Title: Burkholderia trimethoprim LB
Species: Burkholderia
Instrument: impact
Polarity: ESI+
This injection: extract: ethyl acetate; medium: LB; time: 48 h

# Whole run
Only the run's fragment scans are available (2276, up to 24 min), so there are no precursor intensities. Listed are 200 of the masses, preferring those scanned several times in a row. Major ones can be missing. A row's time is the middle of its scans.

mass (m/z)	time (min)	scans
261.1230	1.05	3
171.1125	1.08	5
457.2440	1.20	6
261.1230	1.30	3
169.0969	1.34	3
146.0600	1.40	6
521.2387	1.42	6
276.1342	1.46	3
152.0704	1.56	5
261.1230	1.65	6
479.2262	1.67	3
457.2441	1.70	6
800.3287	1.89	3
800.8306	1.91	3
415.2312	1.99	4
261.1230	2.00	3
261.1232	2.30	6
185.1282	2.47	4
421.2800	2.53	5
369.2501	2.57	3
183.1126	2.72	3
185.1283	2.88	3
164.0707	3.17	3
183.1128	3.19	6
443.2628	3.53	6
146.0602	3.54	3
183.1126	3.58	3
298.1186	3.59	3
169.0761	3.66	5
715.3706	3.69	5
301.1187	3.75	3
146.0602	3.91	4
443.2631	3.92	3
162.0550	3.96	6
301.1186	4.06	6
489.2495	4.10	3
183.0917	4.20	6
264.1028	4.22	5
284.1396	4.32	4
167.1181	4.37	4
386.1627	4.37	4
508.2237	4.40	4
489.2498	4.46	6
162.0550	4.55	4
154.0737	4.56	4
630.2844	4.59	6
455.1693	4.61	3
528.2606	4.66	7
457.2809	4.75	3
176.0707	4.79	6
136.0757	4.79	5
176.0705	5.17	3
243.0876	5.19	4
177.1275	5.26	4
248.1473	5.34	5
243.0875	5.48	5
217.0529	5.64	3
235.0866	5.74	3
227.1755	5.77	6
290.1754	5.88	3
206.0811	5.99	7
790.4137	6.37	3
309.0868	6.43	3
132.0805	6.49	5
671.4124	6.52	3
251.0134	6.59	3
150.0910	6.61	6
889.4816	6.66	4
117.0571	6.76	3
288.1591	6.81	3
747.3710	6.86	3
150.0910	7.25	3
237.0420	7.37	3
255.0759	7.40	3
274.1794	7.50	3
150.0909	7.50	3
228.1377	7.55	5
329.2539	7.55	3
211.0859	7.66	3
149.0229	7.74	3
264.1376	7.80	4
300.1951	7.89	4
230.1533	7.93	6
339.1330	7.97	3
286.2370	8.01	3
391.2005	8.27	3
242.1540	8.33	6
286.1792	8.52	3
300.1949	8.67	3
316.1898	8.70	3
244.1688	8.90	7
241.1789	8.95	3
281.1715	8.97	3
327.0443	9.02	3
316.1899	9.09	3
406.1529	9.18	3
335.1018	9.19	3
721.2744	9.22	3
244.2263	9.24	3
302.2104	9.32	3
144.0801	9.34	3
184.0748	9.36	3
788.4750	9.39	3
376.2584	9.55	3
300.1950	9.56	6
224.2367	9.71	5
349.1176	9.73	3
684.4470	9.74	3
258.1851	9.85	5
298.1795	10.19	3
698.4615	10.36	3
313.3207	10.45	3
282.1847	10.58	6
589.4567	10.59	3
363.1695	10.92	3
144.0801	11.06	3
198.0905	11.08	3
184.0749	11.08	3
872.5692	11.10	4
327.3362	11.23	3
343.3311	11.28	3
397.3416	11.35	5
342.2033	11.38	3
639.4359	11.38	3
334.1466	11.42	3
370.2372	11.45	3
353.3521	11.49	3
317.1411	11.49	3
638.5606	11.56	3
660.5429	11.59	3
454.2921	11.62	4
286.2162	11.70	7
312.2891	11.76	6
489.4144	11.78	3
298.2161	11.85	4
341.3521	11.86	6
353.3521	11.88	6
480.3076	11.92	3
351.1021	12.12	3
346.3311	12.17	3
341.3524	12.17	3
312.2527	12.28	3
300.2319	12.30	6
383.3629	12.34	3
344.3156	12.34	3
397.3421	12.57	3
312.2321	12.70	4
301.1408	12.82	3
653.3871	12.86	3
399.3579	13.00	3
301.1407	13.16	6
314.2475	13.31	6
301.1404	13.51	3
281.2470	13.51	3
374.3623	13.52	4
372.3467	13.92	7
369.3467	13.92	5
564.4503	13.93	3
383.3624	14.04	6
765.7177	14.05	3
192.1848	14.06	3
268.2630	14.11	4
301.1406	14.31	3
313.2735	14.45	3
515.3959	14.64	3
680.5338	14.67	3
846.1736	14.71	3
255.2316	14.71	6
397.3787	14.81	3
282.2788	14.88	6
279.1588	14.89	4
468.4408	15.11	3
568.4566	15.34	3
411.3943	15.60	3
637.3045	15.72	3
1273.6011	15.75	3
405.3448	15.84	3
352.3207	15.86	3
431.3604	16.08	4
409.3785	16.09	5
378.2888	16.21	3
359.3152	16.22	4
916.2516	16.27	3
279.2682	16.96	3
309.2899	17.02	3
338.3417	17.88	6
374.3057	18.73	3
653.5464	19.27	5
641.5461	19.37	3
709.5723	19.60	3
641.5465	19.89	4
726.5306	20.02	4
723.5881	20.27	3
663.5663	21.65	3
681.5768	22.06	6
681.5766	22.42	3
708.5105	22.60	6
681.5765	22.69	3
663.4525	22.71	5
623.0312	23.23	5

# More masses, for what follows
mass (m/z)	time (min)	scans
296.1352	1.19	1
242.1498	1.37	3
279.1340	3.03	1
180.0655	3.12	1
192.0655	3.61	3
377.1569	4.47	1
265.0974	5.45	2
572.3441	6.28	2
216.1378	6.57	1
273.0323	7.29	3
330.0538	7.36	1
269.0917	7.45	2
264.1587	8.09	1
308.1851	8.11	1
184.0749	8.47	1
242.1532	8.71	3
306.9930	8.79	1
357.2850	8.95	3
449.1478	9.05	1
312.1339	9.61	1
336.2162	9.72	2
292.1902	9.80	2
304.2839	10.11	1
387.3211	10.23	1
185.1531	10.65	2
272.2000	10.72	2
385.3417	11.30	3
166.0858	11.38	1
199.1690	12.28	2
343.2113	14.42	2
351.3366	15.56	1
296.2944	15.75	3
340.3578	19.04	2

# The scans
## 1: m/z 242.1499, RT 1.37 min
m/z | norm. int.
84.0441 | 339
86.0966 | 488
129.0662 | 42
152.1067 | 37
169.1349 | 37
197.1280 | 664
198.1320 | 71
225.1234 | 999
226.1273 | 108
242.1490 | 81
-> [M+H]+ of C11H19N3O3; a weak lead is CC(C)CC1NC(=O)C(CCC(N)=O)NC1=O or something close to it. Class: Carboxylic acids and derivatives.
Peak formulas, by exact mass:
  m/z 84.0441 C4H6NO+
  m/z 86.0966 C5H12N+
  m/z 129.0662 C5H9N2O2+
  m/z 197.1280 C10H17N2O2+ (loss of CH3NO)
  m/z 225.1234 C11H17N2O3+ (loss of NH3)
  m/z 242.1490 precursor

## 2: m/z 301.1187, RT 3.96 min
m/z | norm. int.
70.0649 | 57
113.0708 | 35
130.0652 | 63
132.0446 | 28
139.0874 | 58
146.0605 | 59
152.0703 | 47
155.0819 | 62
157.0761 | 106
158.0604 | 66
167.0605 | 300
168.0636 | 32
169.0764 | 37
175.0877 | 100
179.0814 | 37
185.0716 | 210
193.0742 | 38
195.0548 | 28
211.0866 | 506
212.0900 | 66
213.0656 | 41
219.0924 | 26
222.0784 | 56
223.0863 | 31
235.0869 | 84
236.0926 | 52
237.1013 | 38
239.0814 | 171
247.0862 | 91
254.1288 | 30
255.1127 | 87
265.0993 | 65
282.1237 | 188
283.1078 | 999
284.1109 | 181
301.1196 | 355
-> [M+H]+ of C16H16N2O4; best candidate, uncertain: 3,4,5-trihydroxy-1-(9H-pyrido[3,4-b]indol-1-yl)pentan-1-one, O=C(CC(O)C(O)CO)c1nccc2c1[nH]c1ccccc12.
Peak formulas, by exact mass:
  m/z 70.0649 C4H8N+
  m/z 130.0652 C9H8N+
  m/z 139.0874 C7H11N2O+
  m/z 146.0605 C9H8NO+
  m/z 152.0703 C8H10NO2+
  m/z 155.0819 C7H11N2O2+
  m/z 157.0761 C10H9N2+
  m/z 158.0604 C10H8NO+
  m/z 167.0605 C11H7N2+
  m/z 185.0716 C11H9N2O+
  m/z 211.0866 C13H11N2O+ (loss of C3H6O3)
  m/z 213.0656 C12H9N2O2+ (loss of C4H8O2)
  m/z 235.0869 C15H11N2O+
  m/z 236.0926 C12H14NO4+ (loss of C4H3N)
  m/z 239.0814 C14H11N2O2+ (loss of C2H6O2)
  m/z 247.0862 C16H11N2O+ (loss of 3 H2O)
  m/z 255.1127 C15H15N2O2+ (loss of CH2O2)
  m/z 283.1078 C16H15N2O3+ (loss of H2O)
  m/z 301.1196 precursor
Possible structures for C16H16N2O4 [M+H]+ (probability):
  3,4,5-trihydroxy-1-(9H-pyrido[3,4-b]indol-1-yl)pentan-1-one, O=C(CC(O)C(O)CO)c1nccc2c1[nH]c1ccccc12, p=55%
  3,4,5-trihydroxy-2-(9H-pyrido[3,4-b]indol-1-yl)pentanal, O=CC(c1nccc2c1[nH]c1ccccc12)C(O)C(O)CO, p=4%
  other, p=41%

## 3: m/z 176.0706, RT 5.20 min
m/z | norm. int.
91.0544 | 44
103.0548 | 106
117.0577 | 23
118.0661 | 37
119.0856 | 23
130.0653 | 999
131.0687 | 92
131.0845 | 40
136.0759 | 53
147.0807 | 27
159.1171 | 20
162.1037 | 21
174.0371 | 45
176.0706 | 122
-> [M+H]+ of C10H9NO2, probably Indole-3-acetic acid, O=C(O)Cc1c[nH]c2ccccc12. Class: Indoles and derivatives.
Peak formulas, by exact mass:
  m/z 91.0544 C7H7+ (loss of C3H3NO2)
  m/z 103.0548 C8H7+ (loss of C2H3NO2)
  m/z 130.0653 C9H8N+ indolylmethyl (quinolinium)
  m/z 176.0706 precursor
Possible structures for C10H9NO2 [M+H]+ (probability):
  Indole-3-acetic acid, O=C(O)Cc1c[nH]c2ccccc12, p=74%
  other, p=26%

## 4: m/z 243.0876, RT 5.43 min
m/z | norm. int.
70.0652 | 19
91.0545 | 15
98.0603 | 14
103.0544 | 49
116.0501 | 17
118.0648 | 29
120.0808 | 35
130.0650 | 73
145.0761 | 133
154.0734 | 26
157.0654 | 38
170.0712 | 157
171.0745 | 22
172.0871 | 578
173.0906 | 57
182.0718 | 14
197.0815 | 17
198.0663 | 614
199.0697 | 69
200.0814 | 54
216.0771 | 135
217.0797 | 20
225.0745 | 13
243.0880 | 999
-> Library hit: lumichrome; C12H10N4O2; [M+H]+; c12cc(C)c(C)cc1nc1[nH]c(=O)[nH]c(=O)c1n2. (Organoheterocyclic compounds / Pteridines and derivatives).
Peak formulas, by exact mass:
  m/z 91.0545 C7H7+
  m/z 103.0544 C8H7+
  m/z 118.0648 C8H8N+
  m/z 130.0650 C9H8N+
  m/z 145.0761 C9H9N2+ (loss of C3H2N2O2)
  m/z 170.0712 C10H8N3+ (loss of C2H3NO2)
  m/z 172.0871 C10H10N3+ (loss of C2HNO2)
  m/z 182.0718 C11H8N3+ (loss of CH3NO2)
  m/z 197.0815 C11H9N4+ (loss of CH2O2)
  m/z 198.0663 C11H8N3O+ (loss of CH3NO)
  m/z 200.0814 C11H10N3O+ (loss of HNCO)
  m/z 216.0771 C11H10N3O2+ (loss of HCN)
  m/z 243.0880 precursor

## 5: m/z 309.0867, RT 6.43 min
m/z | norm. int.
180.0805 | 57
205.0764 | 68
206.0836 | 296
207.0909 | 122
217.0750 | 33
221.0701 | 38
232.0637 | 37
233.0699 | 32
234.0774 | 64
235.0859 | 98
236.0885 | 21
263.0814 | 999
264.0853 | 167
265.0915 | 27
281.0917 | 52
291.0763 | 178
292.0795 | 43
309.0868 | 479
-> [M+H]+ of C17H12N2O4, probably Flazin, O=C(O)c1cc2c([nH]c3ccccc32)c(-c2ccc(CO)o2)n1. Class: Harmala alkaloids.
Peak formulas, by exact mass:
  m/z 180.0805 C13H10N+
  m/z 205.0764 C14H9N2+
  m/z 206.0836 C14H10N2+•
  m/z 207.0909 C14H11N2+
  m/z 235.0859 C15H11N2O+ (loss of C2H2O3)
  m/z 263.0814 C16H11N2O2+ (loss of CH2O2)
  m/z 281.0917 C16H13N2O3+ (loss of CO)
  m/z 291.0763 C17H11N2O3+ (loss of H2O)
  m/z 309.0868 precursor
Possible structures for C17H12N2O4 [M+H]+ (probability):
  Flazin, O=C(O)c1cc2c([nH]c3ccccc32)c(-c2ccc(CO)o2)n1, p=81%
  other, p=19%

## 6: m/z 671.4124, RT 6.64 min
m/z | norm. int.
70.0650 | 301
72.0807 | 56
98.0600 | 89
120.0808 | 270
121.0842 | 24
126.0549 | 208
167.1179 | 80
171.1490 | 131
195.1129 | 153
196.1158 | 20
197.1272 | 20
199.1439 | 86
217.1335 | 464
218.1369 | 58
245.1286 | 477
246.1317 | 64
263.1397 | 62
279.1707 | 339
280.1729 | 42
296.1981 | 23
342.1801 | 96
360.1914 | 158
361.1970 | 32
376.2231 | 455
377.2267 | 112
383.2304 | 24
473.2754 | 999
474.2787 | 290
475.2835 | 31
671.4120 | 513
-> [M+H]+ of C35H54N6O7; a weak lead is CC(C)CC(NC(=O)C(Cc1ccccc1)NC(=O)C1CCCN1C(=O)C1CCCN1C(=O)C(NC(=O)C(N)C(C)C)C(C)C)C(=O)O or something close to it. Class: Polypeptides.
Peak formulas, by exact mass:
  m/z 70.0650 C4H8N+
  m/z 72.0807 C4H10N+
  m/z 98.0600 C5H8NO+
  m/z 120.0808 C8H10N+
  m/z 126.0549 C6H8NO2+
  m/z 167.1179 C9H15N2O+
  m/z 171.1490 C9H19N2O+
  m/z 195.1129 C10H15N2O2+
  m/z 199.1439 C10H19N2O2+
  m/z 217.1335 C13H17N2O+
  m/z 245.1286 C14H17N2O2+
  m/z 263.1397 C14H19N2O3+
  m/z 279.1707 C15H23N2O3+
  m/z 342.1801 C19H24N3O3+
  m/z 360.1914 C19H26N3O4+
  m/z 376.2231 C20H30N3O4+
  m/z 473.2754 C25H37N4O5+
  m/z 671.4120 precursor

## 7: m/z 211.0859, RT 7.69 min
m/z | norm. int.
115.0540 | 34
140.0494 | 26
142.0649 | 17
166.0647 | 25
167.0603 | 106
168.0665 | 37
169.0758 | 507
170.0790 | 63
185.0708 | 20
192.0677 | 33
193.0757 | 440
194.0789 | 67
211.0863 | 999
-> Level 2: 1-acetyl beta carboline | C13H10N2O | [M+H]+ | CC(=O)c1nccc2c1[nH]c1ccccc12 A positional isomer or stereoisomer could give the same spectrum. Belongs to Alkaloids and derivatives / Harmala alkaloids.
Peak formulas, by exact mass:
  m/z 166.0647 C12H8N+ (loss of CH3NO)
  m/z 167.0603 C11H7N2+ (loss of C2H4O)
  m/z 169.0758 C11H9N2+ (loss of C2H2O)
  m/z 185.0708 C11H9N2O+ (loss of C2H2)
  m/z 193.0757 C13H9N2+ (loss of H2O)
  m/z 211.0863 precursor

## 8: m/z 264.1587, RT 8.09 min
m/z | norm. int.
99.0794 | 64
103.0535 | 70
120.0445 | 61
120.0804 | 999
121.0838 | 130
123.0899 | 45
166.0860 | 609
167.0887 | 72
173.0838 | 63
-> Neutral formula C15H21NO3 ([M+H]+); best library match Phe-C6:0, SMILES CCCCCC(=O)NC(Cc1ccccc1)C(=O)O.
Peak formulas, by exact mass:
  m/z 99.0794 C6H11O+ (*C(=O)CCCCC)
  m/z 103.0535 C8H7+
  m/z 120.0804 C8H10N+ phenylalanine immonium
  m/z 166.0860 C9H12NO2+ (*NC(Cc1ccccc1)C(=O)O)

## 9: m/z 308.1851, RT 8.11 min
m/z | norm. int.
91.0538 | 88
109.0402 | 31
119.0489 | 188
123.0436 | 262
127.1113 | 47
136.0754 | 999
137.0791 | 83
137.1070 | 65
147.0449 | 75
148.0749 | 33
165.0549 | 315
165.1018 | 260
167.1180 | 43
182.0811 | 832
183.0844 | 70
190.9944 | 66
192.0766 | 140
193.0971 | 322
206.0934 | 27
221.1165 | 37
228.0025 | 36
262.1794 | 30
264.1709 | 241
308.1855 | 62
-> [M+H]+ of C17H25NO4; best candidate, uncertain: Tyr-C8:0, CCCCCCCC(=O)NC(Cc1ccc(O)cc1)C(=O)O. Class: Carboxylic acids and derivatives.
Peak formulas, by exact mass:
  m/z 91.0538 C7H7+
  m/z 119.0489 C8H7O+
  m/z 123.0436 C7H7O2+
  m/z 127.1113 C8H15O+
  m/z 136.0754 C8H10NO+
  m/z 147.0449 C9H7O2+
  m/z 165.0549 C9H9O3+
  m/z 182.0811 C9H12NO3+
  m/z 264.1709 C16H24O3+•
  m/z 308.1855 precursor
Possible structures for C17H25NO4 [M+H]+ (probability):
  Tyr-C8:0, CCCCCCCC(=O)NC(Cc1ccc(O)cc1)C(=O)O, p=65%
  other, p=35%

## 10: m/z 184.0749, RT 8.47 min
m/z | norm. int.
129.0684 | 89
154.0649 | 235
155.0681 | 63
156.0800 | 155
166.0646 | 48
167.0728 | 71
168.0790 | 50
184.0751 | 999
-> [M+H]+ of C12H9NO; a weak lead is Phenoxazine, c1ccc2c(c1)Nc1ccccc1O2 or something close to it.
Peak formulas, by exact mass:
  m/z 154.0649 C11H8N+ (loss of CH2O)
  m/z 156.0800 C11H10N+ (loss of CO)
  m/z 166.0646 C12H8N+ (loss of H2O)
  m/z 167.0728 C12H9N+•
  m/z 184.0751 precursor
Possible structures for C12H9NO [M+H]+ (probability):
  Phenoxazine, c1ccc2c(c1)Nc1ccccc1O2, p=46%
  other, p=54%

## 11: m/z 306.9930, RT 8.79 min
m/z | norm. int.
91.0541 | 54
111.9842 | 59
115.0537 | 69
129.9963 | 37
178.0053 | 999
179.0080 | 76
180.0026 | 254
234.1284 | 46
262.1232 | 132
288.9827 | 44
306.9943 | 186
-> [M+H]+ of C13H7ClN2O3S; a weak lead is O=C(O)c1csc(C(=O)c2c[nH]c3ccc(Cl)cc23)n1 or something close to it. Class: Indoles and derivatives.
Peak formulas, by exact mass:
  m/z 111.9842 C4H2NOS+
  m/z 115.0537 C9H7+
  m/z 178.0053 C9H5ClNO+
  m/z 288.9827 C13H6ClN2O2S+ (loss of H2O)
  m/z 306.9943 precursor
Possible structures for C13H7ClN2O3S [M+H]+ (probability):
  O=C(O)c1csc(C(=O)c2c[nH]c3ccc(Cl)cc23)n1, p=35%
  O=C(O)c1csc(C(=O)c2c[nH]c3cccc(Cl)c23)n1 (in silico), p=6%
  O=C(O)c1csc(C(=O)c2c[nH]c3c(Cl)cccc23)n1 (in silico), p=4%
  other, p=55%

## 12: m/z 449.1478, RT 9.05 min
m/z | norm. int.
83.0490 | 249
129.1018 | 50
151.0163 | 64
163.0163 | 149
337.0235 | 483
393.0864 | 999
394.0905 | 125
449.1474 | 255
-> [M+H]+ of C19H30O8P2; best candidate, uncertain: CC(C)(C)c1ccc(OP2(=O)OCC3(COP(=O)(O)OC3)CO2)c(C(C)(C)C)c1.
Peak formulas, by exact mass:
  m/z 83.0490 C5H7O+
  m/z 151.0163 C4H8O4P+
  m/z 163.0163 C5H8O4P+
  m/z 337.0235 C11H15O8P2+
  m/z 393.0864 C15H23O8P2+ (loss of C4H8)
  m/z 449.1474 precursor
Possible structures for C19H30O8P2 [M+H]+ (probability):
  CC(C)(C)c1ccc(OP2(=O)OCC3(COP(=O)(O)OC3)CO2)c(C(C)(C)C)c1, p=55%
  other, p=45%

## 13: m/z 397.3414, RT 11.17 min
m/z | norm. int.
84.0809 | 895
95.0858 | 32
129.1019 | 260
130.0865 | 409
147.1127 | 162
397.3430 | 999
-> Probably FA 17:1 amide of lysine, C23H44N2O3, as [M+H]+.
Peak formulas, by exact mass:
  m/z 84.0809 C5H10N+
  m/z 129.1019 C6H13N2O+
  m/z 130.0865 C6H12NO2+
  m/z 147.1127 C6H15N2O2+
  m/z 397.3430 precursor

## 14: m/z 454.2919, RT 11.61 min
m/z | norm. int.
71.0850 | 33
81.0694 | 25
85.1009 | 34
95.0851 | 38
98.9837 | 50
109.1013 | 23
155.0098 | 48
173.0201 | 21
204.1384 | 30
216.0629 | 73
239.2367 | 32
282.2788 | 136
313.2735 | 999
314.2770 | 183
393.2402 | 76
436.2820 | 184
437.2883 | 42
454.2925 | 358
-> LPE 16:0, C21H44NO7P, [M+H]+; lysophosphatidylethanolamine by its class-specific fragments.
Peak formulas, by exact mass:
  m/z 98.9837 H4O4P+
  m/z 155.0098 C3H8O5P+
  m/z 216.0629 C5H15NO6P+
  m/z 282.2788 C18H36NO+
  m/z 313.2735 C19H37O3+
  m/z 393.2402 C19H38O6P+ (loss of C2H7NO)
  m/z 436.2820 C21H43NO6P+ (loss of H2O)
  m/z 454.2925 precursor

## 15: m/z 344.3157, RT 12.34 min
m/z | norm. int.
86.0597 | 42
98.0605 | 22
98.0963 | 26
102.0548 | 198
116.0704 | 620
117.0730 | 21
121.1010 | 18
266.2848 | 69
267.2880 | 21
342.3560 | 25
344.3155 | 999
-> [M+H]+ of C20H41NO3; probably CCCCCCCCCCCCCCCCNC(C(=O)O)C(C)O or a near isomer. Class: Carboxylic acids and derivatives.
Peak formulas, by exact mass:
  m/z 86.0597 C4H8NO+
  m/z 98.0963 C6H12N+
  m/z 102.0548 C4H8NO2+
  m/z 116.0704 C5H10NO2+
  m/z 266.2848 C18H36N+ (loss of C2H6O3)
  m/z 344.3155 precursor

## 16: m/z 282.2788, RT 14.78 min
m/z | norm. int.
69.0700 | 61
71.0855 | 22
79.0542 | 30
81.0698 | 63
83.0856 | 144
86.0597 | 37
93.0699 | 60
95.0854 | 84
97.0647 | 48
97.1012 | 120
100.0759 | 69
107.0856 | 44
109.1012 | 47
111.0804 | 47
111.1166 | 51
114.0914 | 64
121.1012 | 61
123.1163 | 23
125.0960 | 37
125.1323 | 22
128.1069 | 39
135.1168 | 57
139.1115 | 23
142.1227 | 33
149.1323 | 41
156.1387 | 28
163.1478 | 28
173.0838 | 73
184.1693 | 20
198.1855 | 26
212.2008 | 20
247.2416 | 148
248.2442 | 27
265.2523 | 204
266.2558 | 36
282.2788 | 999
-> C18H35NO, seen as [M+H]+: FA 18:1 amide. Belongs to fatty acid amide.
Peak formulas, by exact mass:
  m/z 81.0698 C6H9+
  m/z 83.0856 C6H11+
  m/z 86.0597 C4H8NO+
  m/z 93.0699 C7H9+
  m/z 95.0854 C7H11+
  m/z 97.0647 C6H9O+
  m/z 97.1012 C7H13+
  m/z 100.0759 C5H10NO+
  m/z 107.0856 C8H11+
  m/z 109.1012 C8H13+
  m/z 111.0804 C7H11O+
  m/z 111.1166 C8H15+
  m/z 114.0914 C6H12NO+
  m/z 121.1012 C9H13+
  m/z 123.1163 C9H15+
  m/z 125.0960 C8H13O+
  m/z 125.1323 C9H17+
  m/z 128.1069 C7H14NO+
  m/z 135.1168 C10H15+
  m/z 139.1115 C9H15O+
  m/z 142.1227 C8H16NO+
  m/z 149.1323 C11H17+
  m/z 156.1387 C9H18NO+
  m/z 184.1693 C11H22NO+ (loss of C7H14)
  m/z 198.1855 C12H24NO+ (loss of C6H12)
  m/z 212.2008 C13H26NO+ (loss of C5H10)
  m/z 247.2416 C18H31+ (loss of H2O + NH3)
  m/z 265.2523 C18H33O+ (loss of NH3)
  m/z 282.2788 precursor

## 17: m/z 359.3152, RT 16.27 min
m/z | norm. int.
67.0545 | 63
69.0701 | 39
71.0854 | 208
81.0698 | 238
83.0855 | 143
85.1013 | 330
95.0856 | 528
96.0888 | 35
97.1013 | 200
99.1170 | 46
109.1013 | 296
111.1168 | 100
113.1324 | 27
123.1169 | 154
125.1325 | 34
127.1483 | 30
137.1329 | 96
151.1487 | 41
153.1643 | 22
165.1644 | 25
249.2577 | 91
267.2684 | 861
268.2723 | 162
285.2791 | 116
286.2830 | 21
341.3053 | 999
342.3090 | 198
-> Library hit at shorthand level: MG 18:0 | C21H42O4 | [M+H]+. Compound class: monoacylglycerol.
Peak formulas, by exact mass:
  m/z 67.0545 C5H7+
  m/z 69.0701 C5H9+
  m/z 71.0854 C5H11+
  m/z 81.0698 C6H9+
  m/z 83.0855 C6H11+
  m/z 85.1013 C6H13+
  m/z 95.0856 C7H11+
  m/z 97.1013 C7H13+
  m/z 99.1170 C7H15+
  m/z 109.1013 C8H13+
  m/z 111.1168 C8H15+
  m/z 123.1169 C9H15+
  m/z 125.1325 C9H17+
  m/z 137.1329 C10H17+
  m/z 151.1487 C11H19+
  m/z 165.1644 C12H21+
  m/z 249.2577 C18H33+
  m/z 267.2684 C18H35O+ (loss of C3H8O3)
  m/z 285.2791 C18H37O2+ (loss of C3H6O2)
  m/z 341.3053 C21H41O3+ (loss of H2O)

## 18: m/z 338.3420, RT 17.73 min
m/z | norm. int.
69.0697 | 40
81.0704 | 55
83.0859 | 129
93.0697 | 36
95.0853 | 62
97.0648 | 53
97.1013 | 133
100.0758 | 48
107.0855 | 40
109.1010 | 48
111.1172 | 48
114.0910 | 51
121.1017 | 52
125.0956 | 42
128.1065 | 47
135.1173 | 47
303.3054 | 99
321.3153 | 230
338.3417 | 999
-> Lipid FA 22:1 amide (C22H43NO, [M+H]+); chains and positions are not fixed.
Peak formulas, by exact mass:
  m/z 69.0697 C5H9+
  m/z 81.0704 C6H9+
  m/z 83.0859 C6H11+
  m/z 93.0697 C7H9+
  m/z 95.0853 C7H11+
  m/z 97.0648 C6H9O+
  m/z 97.1013 C7H13+
  m/z 100.0758 C5H10NO+
  m/z 107.0855 C8H11+
  m/z 109.1010 C8H13+
  m/z 111.1172 C8H15+
  m/z 114.0910 C6H12NO+
  m/z 121.1017 C9H13+
  m/z 125.0956 C8H13O+
  m/z 128.1065 C7H14NO+
  m/z 135.1173 C10H15+
  m/z 303.3054 C22H39+ (loss of H2O + NH3)
  m/z 321.3153 C22H41O+ (loss of NH3)
  m/z 338.3417 precursor

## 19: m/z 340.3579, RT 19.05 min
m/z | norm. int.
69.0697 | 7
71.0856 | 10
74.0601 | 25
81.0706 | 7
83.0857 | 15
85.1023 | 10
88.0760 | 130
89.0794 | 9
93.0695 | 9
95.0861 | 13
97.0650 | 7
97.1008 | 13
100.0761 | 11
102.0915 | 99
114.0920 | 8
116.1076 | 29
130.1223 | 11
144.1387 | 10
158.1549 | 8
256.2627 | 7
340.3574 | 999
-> [M+H]+ of C22H45NO; a weak lead is Docosanamide, CCCCCCCCCCCCCCCCCCCCCC(N)=O or something close to it. Class: Fatty Acyls.
Peak formulas, by exact mass:
  m/z 69.0697 C5H9+
  m/z 71.0856 C5H11+
  m/z 74.0601 C3H8NO+
  m/z 81.0706 C6H9+
  m/z 83.0857 C6H11+
  m/z 88.0760 C4H10NO+
  m/z 93.0695 C7H9+
  m/z 95.0861 C7H11+
  m/z 97.0650 C6H9O+
  m/z 97.1008 C7H13+
  m/z 100.0761 C5H10NO+
  m/z 102.0915 C5H12NO+
  m/z 114.0920 C6H12NO+
  m/z 116.1076 C6H14NO+
  m/z 130.1223 C7H16NO+
  m/z 144.1387 C8H18NO+
  m/z 256.2627 C16H34NO+ (loss of C6H12)
  m/z 340.3574 precursor

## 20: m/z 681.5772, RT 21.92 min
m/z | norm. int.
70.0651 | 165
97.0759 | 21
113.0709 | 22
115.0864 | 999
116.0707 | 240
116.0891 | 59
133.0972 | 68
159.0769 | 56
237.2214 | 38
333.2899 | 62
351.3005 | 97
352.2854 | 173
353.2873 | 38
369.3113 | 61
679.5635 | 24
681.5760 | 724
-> [M+H]+ of C40H76N2O6; a weak lead is CCCCCCCCCCCCCC(CC(=O)NC(CCCN)C(=O)O)OC(=O)CC(O)CCCCCCCC1CC1CCCCCC or something close to it. Class: Carboxylic acids and derivatives.
Peak formulas, by exact mass:
  m/z 70.0651 C4H8N+
  m/z 115.0864 C5H11N2O+
  m/z 116.0707 C5H10NO2+
  m/z 133.0972 C5H13N2O2+
  m/z 159.0769 C6H11N2O3+
  m/z 333.2899 C21H37N2O+
  m/z 351.3005 C21H39N2O2+
  m/z 352.2854 C21H38NO3+
  m/z 369.3113 C21H41N2O3+
  m/z 681.5760 precursor

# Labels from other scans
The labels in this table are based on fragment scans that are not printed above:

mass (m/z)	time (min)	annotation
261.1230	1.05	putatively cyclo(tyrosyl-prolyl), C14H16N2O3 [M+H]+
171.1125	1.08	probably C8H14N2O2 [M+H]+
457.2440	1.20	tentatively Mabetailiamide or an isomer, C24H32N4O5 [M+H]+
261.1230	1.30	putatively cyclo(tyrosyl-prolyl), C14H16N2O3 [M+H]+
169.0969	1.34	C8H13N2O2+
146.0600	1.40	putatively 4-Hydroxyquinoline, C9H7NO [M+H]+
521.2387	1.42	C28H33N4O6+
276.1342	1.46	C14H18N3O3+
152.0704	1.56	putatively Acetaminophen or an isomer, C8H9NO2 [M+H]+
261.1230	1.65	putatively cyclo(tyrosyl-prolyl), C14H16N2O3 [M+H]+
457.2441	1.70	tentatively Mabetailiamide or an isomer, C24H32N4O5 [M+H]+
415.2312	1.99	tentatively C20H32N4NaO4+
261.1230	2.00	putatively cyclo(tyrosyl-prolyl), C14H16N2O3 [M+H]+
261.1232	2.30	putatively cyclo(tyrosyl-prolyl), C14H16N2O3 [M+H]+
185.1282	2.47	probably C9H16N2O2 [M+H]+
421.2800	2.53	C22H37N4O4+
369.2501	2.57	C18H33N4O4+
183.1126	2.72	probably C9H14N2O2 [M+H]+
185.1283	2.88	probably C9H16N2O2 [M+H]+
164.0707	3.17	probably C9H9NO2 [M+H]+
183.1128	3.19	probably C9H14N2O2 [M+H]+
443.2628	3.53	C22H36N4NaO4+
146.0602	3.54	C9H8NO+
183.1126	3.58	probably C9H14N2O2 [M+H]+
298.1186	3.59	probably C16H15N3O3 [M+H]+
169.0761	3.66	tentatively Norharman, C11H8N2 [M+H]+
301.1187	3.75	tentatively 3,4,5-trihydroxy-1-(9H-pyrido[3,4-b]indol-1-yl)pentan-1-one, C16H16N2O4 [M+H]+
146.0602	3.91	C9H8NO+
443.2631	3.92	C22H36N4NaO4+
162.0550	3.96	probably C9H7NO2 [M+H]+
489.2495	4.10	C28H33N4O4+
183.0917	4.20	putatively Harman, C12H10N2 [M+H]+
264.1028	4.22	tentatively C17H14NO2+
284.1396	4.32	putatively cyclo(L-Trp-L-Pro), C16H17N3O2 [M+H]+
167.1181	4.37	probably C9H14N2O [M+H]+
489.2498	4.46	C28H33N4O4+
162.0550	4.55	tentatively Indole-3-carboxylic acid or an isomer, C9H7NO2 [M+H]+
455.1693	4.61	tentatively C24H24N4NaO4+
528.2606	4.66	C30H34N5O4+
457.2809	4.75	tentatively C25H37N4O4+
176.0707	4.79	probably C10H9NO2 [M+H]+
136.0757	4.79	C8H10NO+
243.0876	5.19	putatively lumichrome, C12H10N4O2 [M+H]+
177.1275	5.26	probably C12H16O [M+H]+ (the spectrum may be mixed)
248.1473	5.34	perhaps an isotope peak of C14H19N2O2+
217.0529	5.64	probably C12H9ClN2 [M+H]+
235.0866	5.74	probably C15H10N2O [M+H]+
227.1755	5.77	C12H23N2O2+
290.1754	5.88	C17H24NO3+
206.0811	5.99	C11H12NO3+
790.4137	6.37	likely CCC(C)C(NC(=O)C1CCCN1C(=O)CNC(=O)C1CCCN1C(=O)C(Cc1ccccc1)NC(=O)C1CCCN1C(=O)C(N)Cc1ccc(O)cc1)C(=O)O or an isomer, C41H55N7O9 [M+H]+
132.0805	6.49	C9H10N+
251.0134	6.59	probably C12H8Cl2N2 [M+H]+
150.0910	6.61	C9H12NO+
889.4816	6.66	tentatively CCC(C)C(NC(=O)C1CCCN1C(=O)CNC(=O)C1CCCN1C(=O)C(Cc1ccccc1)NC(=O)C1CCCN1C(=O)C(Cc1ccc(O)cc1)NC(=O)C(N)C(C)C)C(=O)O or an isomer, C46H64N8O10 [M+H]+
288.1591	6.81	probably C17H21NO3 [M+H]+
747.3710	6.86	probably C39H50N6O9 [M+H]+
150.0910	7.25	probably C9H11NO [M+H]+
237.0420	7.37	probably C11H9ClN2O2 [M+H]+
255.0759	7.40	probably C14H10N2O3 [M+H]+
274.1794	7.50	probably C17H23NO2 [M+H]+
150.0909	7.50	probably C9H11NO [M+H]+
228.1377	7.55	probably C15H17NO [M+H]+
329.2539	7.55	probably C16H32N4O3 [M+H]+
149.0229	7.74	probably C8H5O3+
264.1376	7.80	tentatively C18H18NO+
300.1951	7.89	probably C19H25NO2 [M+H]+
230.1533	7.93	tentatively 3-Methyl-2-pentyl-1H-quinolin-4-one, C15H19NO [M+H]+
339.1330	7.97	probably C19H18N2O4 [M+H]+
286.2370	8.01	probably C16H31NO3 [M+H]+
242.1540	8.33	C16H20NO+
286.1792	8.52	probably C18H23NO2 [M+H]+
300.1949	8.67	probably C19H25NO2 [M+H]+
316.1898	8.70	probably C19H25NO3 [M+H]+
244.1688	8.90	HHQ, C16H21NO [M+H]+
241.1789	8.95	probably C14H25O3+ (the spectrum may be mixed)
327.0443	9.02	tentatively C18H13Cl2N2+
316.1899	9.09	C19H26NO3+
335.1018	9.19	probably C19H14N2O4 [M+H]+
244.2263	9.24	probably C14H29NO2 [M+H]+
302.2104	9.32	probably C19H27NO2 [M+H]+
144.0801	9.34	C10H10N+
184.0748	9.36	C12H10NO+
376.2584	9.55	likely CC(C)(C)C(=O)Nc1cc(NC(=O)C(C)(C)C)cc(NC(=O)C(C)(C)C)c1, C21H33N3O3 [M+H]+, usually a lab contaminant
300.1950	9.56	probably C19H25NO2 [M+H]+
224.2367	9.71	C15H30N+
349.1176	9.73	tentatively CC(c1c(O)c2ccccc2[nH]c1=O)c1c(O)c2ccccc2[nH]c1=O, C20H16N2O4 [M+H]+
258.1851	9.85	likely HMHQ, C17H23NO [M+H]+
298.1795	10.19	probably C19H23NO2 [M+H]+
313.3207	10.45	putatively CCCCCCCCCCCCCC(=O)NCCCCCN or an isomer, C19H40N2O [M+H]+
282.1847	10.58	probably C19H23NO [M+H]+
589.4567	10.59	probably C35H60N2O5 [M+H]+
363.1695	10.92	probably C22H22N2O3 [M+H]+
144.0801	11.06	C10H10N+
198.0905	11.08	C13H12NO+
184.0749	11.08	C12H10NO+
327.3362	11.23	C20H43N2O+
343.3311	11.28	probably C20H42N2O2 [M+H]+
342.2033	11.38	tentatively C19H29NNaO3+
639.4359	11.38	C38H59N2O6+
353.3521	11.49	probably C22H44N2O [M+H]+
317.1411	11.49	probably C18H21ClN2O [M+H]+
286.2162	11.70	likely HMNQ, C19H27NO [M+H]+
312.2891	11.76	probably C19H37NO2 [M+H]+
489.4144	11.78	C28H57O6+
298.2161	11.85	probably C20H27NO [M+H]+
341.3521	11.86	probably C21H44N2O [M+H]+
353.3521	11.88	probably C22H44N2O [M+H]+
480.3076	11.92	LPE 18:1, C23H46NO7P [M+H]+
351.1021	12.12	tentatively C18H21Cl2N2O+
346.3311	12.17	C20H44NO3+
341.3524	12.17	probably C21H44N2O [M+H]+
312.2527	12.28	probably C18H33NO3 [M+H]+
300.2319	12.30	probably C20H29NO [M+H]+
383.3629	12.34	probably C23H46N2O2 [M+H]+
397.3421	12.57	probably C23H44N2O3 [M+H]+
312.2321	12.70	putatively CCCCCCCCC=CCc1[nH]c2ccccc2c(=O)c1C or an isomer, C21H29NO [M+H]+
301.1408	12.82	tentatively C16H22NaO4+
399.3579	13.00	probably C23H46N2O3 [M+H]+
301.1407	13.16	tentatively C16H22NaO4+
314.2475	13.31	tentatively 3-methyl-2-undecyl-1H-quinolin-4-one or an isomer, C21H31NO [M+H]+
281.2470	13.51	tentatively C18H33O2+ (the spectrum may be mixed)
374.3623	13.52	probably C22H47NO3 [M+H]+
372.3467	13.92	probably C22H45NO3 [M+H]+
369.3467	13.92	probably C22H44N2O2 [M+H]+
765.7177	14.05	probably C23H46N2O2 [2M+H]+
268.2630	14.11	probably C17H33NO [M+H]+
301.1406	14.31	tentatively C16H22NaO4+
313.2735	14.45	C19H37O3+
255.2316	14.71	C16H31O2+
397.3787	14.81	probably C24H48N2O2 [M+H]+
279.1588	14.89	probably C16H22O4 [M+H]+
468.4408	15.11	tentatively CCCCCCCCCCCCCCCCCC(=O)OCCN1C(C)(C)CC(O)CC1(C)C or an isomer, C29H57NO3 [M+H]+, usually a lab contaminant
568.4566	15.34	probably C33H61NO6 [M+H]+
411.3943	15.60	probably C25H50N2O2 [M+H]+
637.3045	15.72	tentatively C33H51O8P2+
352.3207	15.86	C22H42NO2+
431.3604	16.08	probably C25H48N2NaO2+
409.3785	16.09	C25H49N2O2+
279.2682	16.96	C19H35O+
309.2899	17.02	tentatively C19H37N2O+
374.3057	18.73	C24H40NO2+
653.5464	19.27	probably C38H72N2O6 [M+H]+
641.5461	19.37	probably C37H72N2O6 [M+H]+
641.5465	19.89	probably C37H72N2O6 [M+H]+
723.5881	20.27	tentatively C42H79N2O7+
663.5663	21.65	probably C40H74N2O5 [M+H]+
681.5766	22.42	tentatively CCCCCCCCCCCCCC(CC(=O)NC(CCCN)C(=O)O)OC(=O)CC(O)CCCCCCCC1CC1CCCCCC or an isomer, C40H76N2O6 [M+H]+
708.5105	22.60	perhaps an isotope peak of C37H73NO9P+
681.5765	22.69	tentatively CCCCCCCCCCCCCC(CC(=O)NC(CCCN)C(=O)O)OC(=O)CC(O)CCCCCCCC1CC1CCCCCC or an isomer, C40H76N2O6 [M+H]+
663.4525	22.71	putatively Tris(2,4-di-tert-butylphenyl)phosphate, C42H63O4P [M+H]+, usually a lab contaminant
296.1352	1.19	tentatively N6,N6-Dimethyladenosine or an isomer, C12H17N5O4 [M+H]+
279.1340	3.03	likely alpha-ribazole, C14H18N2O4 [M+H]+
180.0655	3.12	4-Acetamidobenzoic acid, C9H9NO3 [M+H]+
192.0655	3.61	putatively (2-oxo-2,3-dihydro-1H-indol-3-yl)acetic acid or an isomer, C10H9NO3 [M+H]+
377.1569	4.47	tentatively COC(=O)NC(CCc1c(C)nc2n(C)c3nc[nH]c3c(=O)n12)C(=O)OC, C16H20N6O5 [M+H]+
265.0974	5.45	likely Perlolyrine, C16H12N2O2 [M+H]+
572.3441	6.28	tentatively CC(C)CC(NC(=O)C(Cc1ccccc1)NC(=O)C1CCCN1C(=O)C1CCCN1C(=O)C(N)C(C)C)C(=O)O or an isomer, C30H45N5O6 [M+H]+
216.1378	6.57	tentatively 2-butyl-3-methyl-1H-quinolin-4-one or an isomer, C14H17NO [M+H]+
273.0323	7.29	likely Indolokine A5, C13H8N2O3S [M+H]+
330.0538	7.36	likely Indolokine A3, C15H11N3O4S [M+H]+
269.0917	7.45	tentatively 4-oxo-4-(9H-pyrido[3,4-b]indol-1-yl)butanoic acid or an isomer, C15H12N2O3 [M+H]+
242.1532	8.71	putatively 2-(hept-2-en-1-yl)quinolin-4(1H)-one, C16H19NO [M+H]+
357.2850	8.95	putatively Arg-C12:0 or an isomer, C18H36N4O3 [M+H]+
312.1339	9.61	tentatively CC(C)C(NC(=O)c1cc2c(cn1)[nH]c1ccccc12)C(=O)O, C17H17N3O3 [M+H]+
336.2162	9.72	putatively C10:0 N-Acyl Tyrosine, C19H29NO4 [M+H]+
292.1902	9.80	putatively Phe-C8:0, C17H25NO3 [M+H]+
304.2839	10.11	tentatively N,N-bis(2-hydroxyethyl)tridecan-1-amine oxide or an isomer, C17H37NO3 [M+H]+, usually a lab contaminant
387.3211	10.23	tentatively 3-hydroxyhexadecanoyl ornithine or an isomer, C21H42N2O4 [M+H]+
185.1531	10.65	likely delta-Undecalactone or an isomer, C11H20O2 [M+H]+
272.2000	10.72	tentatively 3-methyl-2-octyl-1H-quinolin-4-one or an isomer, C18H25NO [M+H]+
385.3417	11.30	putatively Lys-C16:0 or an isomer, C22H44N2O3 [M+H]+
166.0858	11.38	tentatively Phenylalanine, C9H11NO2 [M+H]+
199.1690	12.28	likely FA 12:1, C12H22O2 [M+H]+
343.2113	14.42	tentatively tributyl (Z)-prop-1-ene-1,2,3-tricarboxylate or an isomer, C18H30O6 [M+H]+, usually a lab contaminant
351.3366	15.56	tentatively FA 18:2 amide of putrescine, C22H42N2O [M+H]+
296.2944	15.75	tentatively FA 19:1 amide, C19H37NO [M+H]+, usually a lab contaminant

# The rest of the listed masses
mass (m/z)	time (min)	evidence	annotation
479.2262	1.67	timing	probably [M+Na]+ of the molecule that gives 457.2441 (tentatively Mabetailiamide or an isomer)
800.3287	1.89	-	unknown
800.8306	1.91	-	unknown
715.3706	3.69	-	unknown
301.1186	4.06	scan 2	tentatively 3,4,5-trihydroxy-1-(9H-pyrido[3,4-b]indol-1-yl)pentan-1-one, C16H16N2O4 [M+H]+
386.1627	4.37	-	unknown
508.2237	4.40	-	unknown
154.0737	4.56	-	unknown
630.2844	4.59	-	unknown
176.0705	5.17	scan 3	likely Indole-3-acetic acid, C10H9NO2 [M+H]+
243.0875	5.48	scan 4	putatively lumichrome, C12H10N4O2 [M+H]+
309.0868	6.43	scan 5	likely Flazin, C17H12N2O4 [M+H]+
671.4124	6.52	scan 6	tentatively CC(C)CC(NC(=O)C(Cc1ccccc1)NC(=O)C1CCCN1C(=O)C1CCCN1C(=O)C(NC(=O)C(N)C(C)C)C(C)C)C(=O)O or an isomer, C35H54N6O7 [M+H]+
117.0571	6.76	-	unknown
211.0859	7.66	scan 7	putatively 1-acetyl beta carboline, C13H10N2O [M+H]+
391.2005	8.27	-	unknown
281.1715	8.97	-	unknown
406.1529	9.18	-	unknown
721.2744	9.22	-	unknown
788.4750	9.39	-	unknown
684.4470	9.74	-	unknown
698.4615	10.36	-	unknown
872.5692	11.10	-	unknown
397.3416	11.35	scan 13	likely FA 17:1 amide of lysine, C23H44N2O3 [M+H]+
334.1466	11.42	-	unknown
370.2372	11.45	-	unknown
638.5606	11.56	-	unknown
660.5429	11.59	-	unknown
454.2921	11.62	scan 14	LPE 16:0, C21H44NO7P [M+H]+
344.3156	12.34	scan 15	likely CCCCCCCCCCCCCCCCNC(C(=O)O)C(C)O or an isomer, C20H41NO3 [M+H]+
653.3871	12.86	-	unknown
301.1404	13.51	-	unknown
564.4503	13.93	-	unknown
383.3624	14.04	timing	probably [M+H]+ of the molecule that gives 765.7177 (C23H46N2O2)
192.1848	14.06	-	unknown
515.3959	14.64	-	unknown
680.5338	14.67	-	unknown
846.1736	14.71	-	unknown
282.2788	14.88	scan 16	putatively FA 18:1 amide, C18H35NO [M+H]+, usually a lab contaminant
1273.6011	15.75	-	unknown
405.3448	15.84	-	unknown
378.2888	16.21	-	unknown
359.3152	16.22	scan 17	putatively MG 18:0, C21H42O4 [M+H]+
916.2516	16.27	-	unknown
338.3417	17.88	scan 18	FA 22:1 amide, C22H43NO [M+H]+, usually a lab contaminant
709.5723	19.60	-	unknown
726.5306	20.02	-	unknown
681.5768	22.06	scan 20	tentatively CCCCCCCCCCCCCC(CC(=O)NC(CCCN)C(=O)O)OC(=O)CC(O)CCCCCCCC1CC1CCCCCC or an isomer, C40H76N2O6 [M+H]+
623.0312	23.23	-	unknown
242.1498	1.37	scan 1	tentatively CC(C)CC1NC(=O)C(CCC(N)=O)NC1=O or an isomer, C11H19N3O3 [M+H]+
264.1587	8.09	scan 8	putatively Phe-C6:0, C15H21NO3 [M+H]+
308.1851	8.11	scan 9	tentatively Tyr-C8:0, C17H25NO4 [M+H]+
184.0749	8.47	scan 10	tentatively Phenoxazine or an isomer, C12H9NO [M+H]+
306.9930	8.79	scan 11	tentatively O=C(O)c1csc(C(=O)c2c[nH]c3ccc(Cl)cc23)n1 or an isomer, C13H7ClN2O3S [M+H]+
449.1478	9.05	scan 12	tentatively CC(C)(C)c1ccc(OP2(=O)OCC3(COP(=O)(O)OC3)CO2)c(C(C)(C)C)c1, C19H30O8P2 [M+H]+, usually a lab contaminant
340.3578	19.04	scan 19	tentatively Docosanamide or an isomer, C22H45NO [M+H]+, usually a lab contaminant

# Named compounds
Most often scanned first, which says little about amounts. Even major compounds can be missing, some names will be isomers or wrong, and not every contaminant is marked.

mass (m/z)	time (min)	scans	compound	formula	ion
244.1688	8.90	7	HHQ	C16H21NO	[M+H]+
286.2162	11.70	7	likely HMNQ	C19H27NO	[M+H]+
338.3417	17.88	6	FA 22:1 amide, usually a lab contaminant	C22H43NO	[M+H]+
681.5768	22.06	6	tentatively CCCCCCCCCCCCCC(CC(=O)NC(CCCN)C(=O)O)OC(=O)CC(O)CCCCCCCC1CC1CCCCCC or an isomer	C40H76N2O6	[M+H]+
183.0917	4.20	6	putatively Harman	C12H10N2	[M+H]+
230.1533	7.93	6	tentatively 3-Methyl-2-pentyl-1H-quinolin-4-one	C15H19NO	[M+H]+
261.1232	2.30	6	putatively cyclo(tyrosyl-prolyl)	C14H16N2O3	[M+H]+
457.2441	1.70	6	tentatively Mabetailiamide or an isomer	C24H32N4O5	[M+H]+
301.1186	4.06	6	tentatively 3,4,5-trihydroxy-1-(9H-pyrido[3,4-b]indol-1-yl)pentan-1-one	C16H16N2O4	[M+H]+
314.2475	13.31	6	tentatively 3-methyl-2-undecyl-1H-quinolin-4-one or an isomer	C21H31NO	[M+H]+
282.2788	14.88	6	putatively FA 18:1 amide, usually a lab contaminant	C18H35NO	[M+H]+
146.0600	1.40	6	putatively 4-Hydroxyquinoline	C9H7NO	[M+H]+
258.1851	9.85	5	likely HMHQ	C17H23NO	[M+H]+
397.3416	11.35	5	likely FA 17:1 amide of lysine	C23H44N2O3	[M+H]+
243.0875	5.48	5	putatively lumichrome	C12H10N4O2	[M+H]+
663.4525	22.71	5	putatively Tris(2,4-di-tert-butylphenyl)phosphate, usually a lab contaminant	C42H63O4P	[M+H]+
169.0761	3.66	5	tentatively Norharman	C11H8N2	[M+H]+
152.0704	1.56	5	putatively Acetaminophen or an isomer	C8H9NO2	[M+H]+
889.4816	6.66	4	tentatively CCC(C)C(NC(=O)C1CCCN1C(=O)CNC(=O)C1CCCN1C(=O)C(Cc1ccccc1)NC(=O)C1CCCN1C(=O)C(Cc1ccc(O)cc1)NC(=O)C(N)C(C)C)C(=O)O or an isomer	C46H64N8O10	[M+H]+
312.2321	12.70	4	putatively CCCCCCCCC=CCc1[nH]c2ccccc2c(=O)c1C or an isomer	C21H29NO	[M+H]+
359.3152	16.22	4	putatively MG 18:0	C21H42O4	[M+H]+
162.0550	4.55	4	tentatively Indole-3-carboxylic acid or an isomer	C9H7NO2	[M+H]+
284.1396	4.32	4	putatively cyclo(L-Trp-L-Pro)	C16H17N3O2	[M+H]+
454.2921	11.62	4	LPE 16:0	C21H44NO7P	[M+H]+
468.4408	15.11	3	tentatively CCCCCCCCCCCCCCCCCC(=O)OCCN1C(C)(C)CC(O)CC1(C)C or an isomer, usually a lab contaminant	C29H57NO3	[M+H]+
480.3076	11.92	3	LPE 18:1	C23H46NO7P	[M+H]+
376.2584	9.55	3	likely CC(C)(C)C(=O)Nc1cc(NC(=O)C(C)(C)C)cc(NC(=O)C(C)(C)C)c1, usually a lab contaminant	C21H33N3O3	[M+H]+
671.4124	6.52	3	tentatively CC(C)CC(NC(=O)C(Cc1ccccc1)NC(=O)C1CCCN1C(=O)C1CCCN1C(=O)C(NC(=O)C(N)C(C)C)C(C)C)C(=O)O or an isomer	C35H54N6O7	[M+H]+
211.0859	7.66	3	putatively 1-acetyl beta carboline	C13H10N2O	[M+H]+
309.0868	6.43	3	likely Flazin	C17H12N2O4	[M+H]+
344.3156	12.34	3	likely CCCCCCCCCCCCCCCCNC(C(=O)O)C(C)O or an isomer	C20H41NO3	[M+H]+
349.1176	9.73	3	tentatively CC(c1c(O)c2ccccc2[nH]c1=O)c1c(O)c2ccccc2[nH]c1=O	C20H16N2O4	[M+H]+
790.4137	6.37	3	likely CCC(C)C(NC(=O)C1CCCN1C(=O)CNC(=O)C1CCCN1C(=O)C(Cc1ccccc1)NC(=O)C1CCCN1C(=O)C(N)Cc1ccc(O)cc1)C(=O)O or an isomer	C41H55N7O9	[M+H]+
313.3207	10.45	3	putatively CCCCCCCCCCCCCC(=O)NCCCCCN or an isomer	C19H40N2O	[M+H]+
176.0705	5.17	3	likely Indole-3-acetic acid	C10H9NO2	[M+H]+
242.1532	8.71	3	putatively 2-(hept-2-en-1-yl)quinolin-4(1H)-one	C16H19NO	[M+H]+
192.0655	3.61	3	putatively (2-oxo-2,3-dihydro-1H-indol-3-yl)acetic acid or an isomer	C10H9NO3	[M+H]+
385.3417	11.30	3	putatively Lys-C16:0 or an isomer	C22H44N2O3	[M+H]+
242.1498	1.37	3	tentatively CC(C)CC1NC(=O)C(CCC(N)=O)NC1=O or an isomer	C11H19N3O3	[M+H]+
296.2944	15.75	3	tentatively FA 19:1 amide, usually a lab contaminant	C19H37NO	[M+H]+
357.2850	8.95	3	putatively Arg-C12:0 or an isomer	C18H36N4O3	[M+H]+
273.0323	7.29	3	likely Indolokine A5	C13H8N2O3S	[M+H]+
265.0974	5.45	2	likely Perlolyrine	C16H12N2O2	[M+H]+
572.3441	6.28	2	tentatively CC(C)CC(NC(=O)C(Cc1ccccc1)NC(=O)C1CCCN1C(=O)C1CCCN1C(=O)C(N)C(C)C)C(=O)O or an isomer	C30H45N5O6	[M+H]+
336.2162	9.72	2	putatively C10:0 N-Acyl Tyrosine	C19H29NO4	[M+H]+
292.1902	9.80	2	putatively Phe-C8:0	C17H25NO3	[M+H]+
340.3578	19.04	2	tentatively Docosanamide or an isomer, usually a lab contaminant	C22H45NO	[M+H]+
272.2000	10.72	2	tentatively 3-methyl-2-octyl-1H-quinolin-4-one or an isomer	C18H25NO	[M+H]+
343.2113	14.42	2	tentatively tributyl (Z)-prop-1-ene-1,2,3-tricarboxylate or an isomer, usually a lab contaminant	C18H30O6	[M+H]+
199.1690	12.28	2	likely FA 12:1	C12H22O2	[M+H]+
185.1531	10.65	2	likely delta-Undecalactone or an isomer	C11H20O2	[M+H]+
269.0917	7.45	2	tentatively 4-oxo-4-(9H-pyrido[3,4-b]indol-1-yl)butanoic acid or an isomer	C15H12N2O3	[M+H]+
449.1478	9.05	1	tentatively CC(C)(C)c1ccc(OP2(=O)OCC3(COP(=O)(O)OC3)CO2)c(C(C)(C)C)c1, usually a lab contaminant	C19H30O8P2	[M+H]+
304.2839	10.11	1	tentatively N,N-bis(2-hydroxyethyl)tridecan-1-amine oxide or an isomer, usually a lab contaminant	C17H37NO3	[M+H]+
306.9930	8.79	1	tentatively O=C(O)c1csc(C(=O)c2c[nH]c3ccc(Cl)cc23)n1 or an isomer	C13H7ClN2O3S	[M+H]+
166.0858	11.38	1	tentatively Phenylalanine	C9H11NO2	[M+H]+
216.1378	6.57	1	tentatively 2-butyl-3-methyl-1H-quinolin-4-one or an isomer	C14H17NO	[M+H]+
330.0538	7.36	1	likely Indolokine A3	C15H11N3O4S	[M+H]+
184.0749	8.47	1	tentatively Phenoxazine or an isomer	C12H9NO	[M+H]+
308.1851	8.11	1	tentatively Tyr-C8:0	C17H25NO4	[M+H]+
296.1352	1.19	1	tentatively N6,N6-Dimethyladenosine or an isomer	C12H17N5O4	[M+H]+
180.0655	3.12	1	4-Acetamidobenzoic acid	C9H9NO3	[M+H]+
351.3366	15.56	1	tentatively FA 18:2 amide of putrescine	C22H42N2O	[M+H]+
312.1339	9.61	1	tentatively CC(C)C(NC(=O)c1cc2c(cn1)[nH]c1ccccc12)C(=O)O	C17H17N3O3	[M+H]+
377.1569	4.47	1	tentatively COC(=O)NC(CCc1c(C)nc2n(C)c3nc[nH]c3c(=O)n12)C(=O)OC	C16H20N6O5	[M+H]+
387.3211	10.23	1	tentatively 3-hydroxyhexadecanoyl ornithine or an isomer	C21H42N2O4	[M+H]+
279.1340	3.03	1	likely alpha-ribazole	C14H18N2O4	[M+H]+
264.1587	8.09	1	putatively Phe-C6:0	C15H21NO3	[M+H]+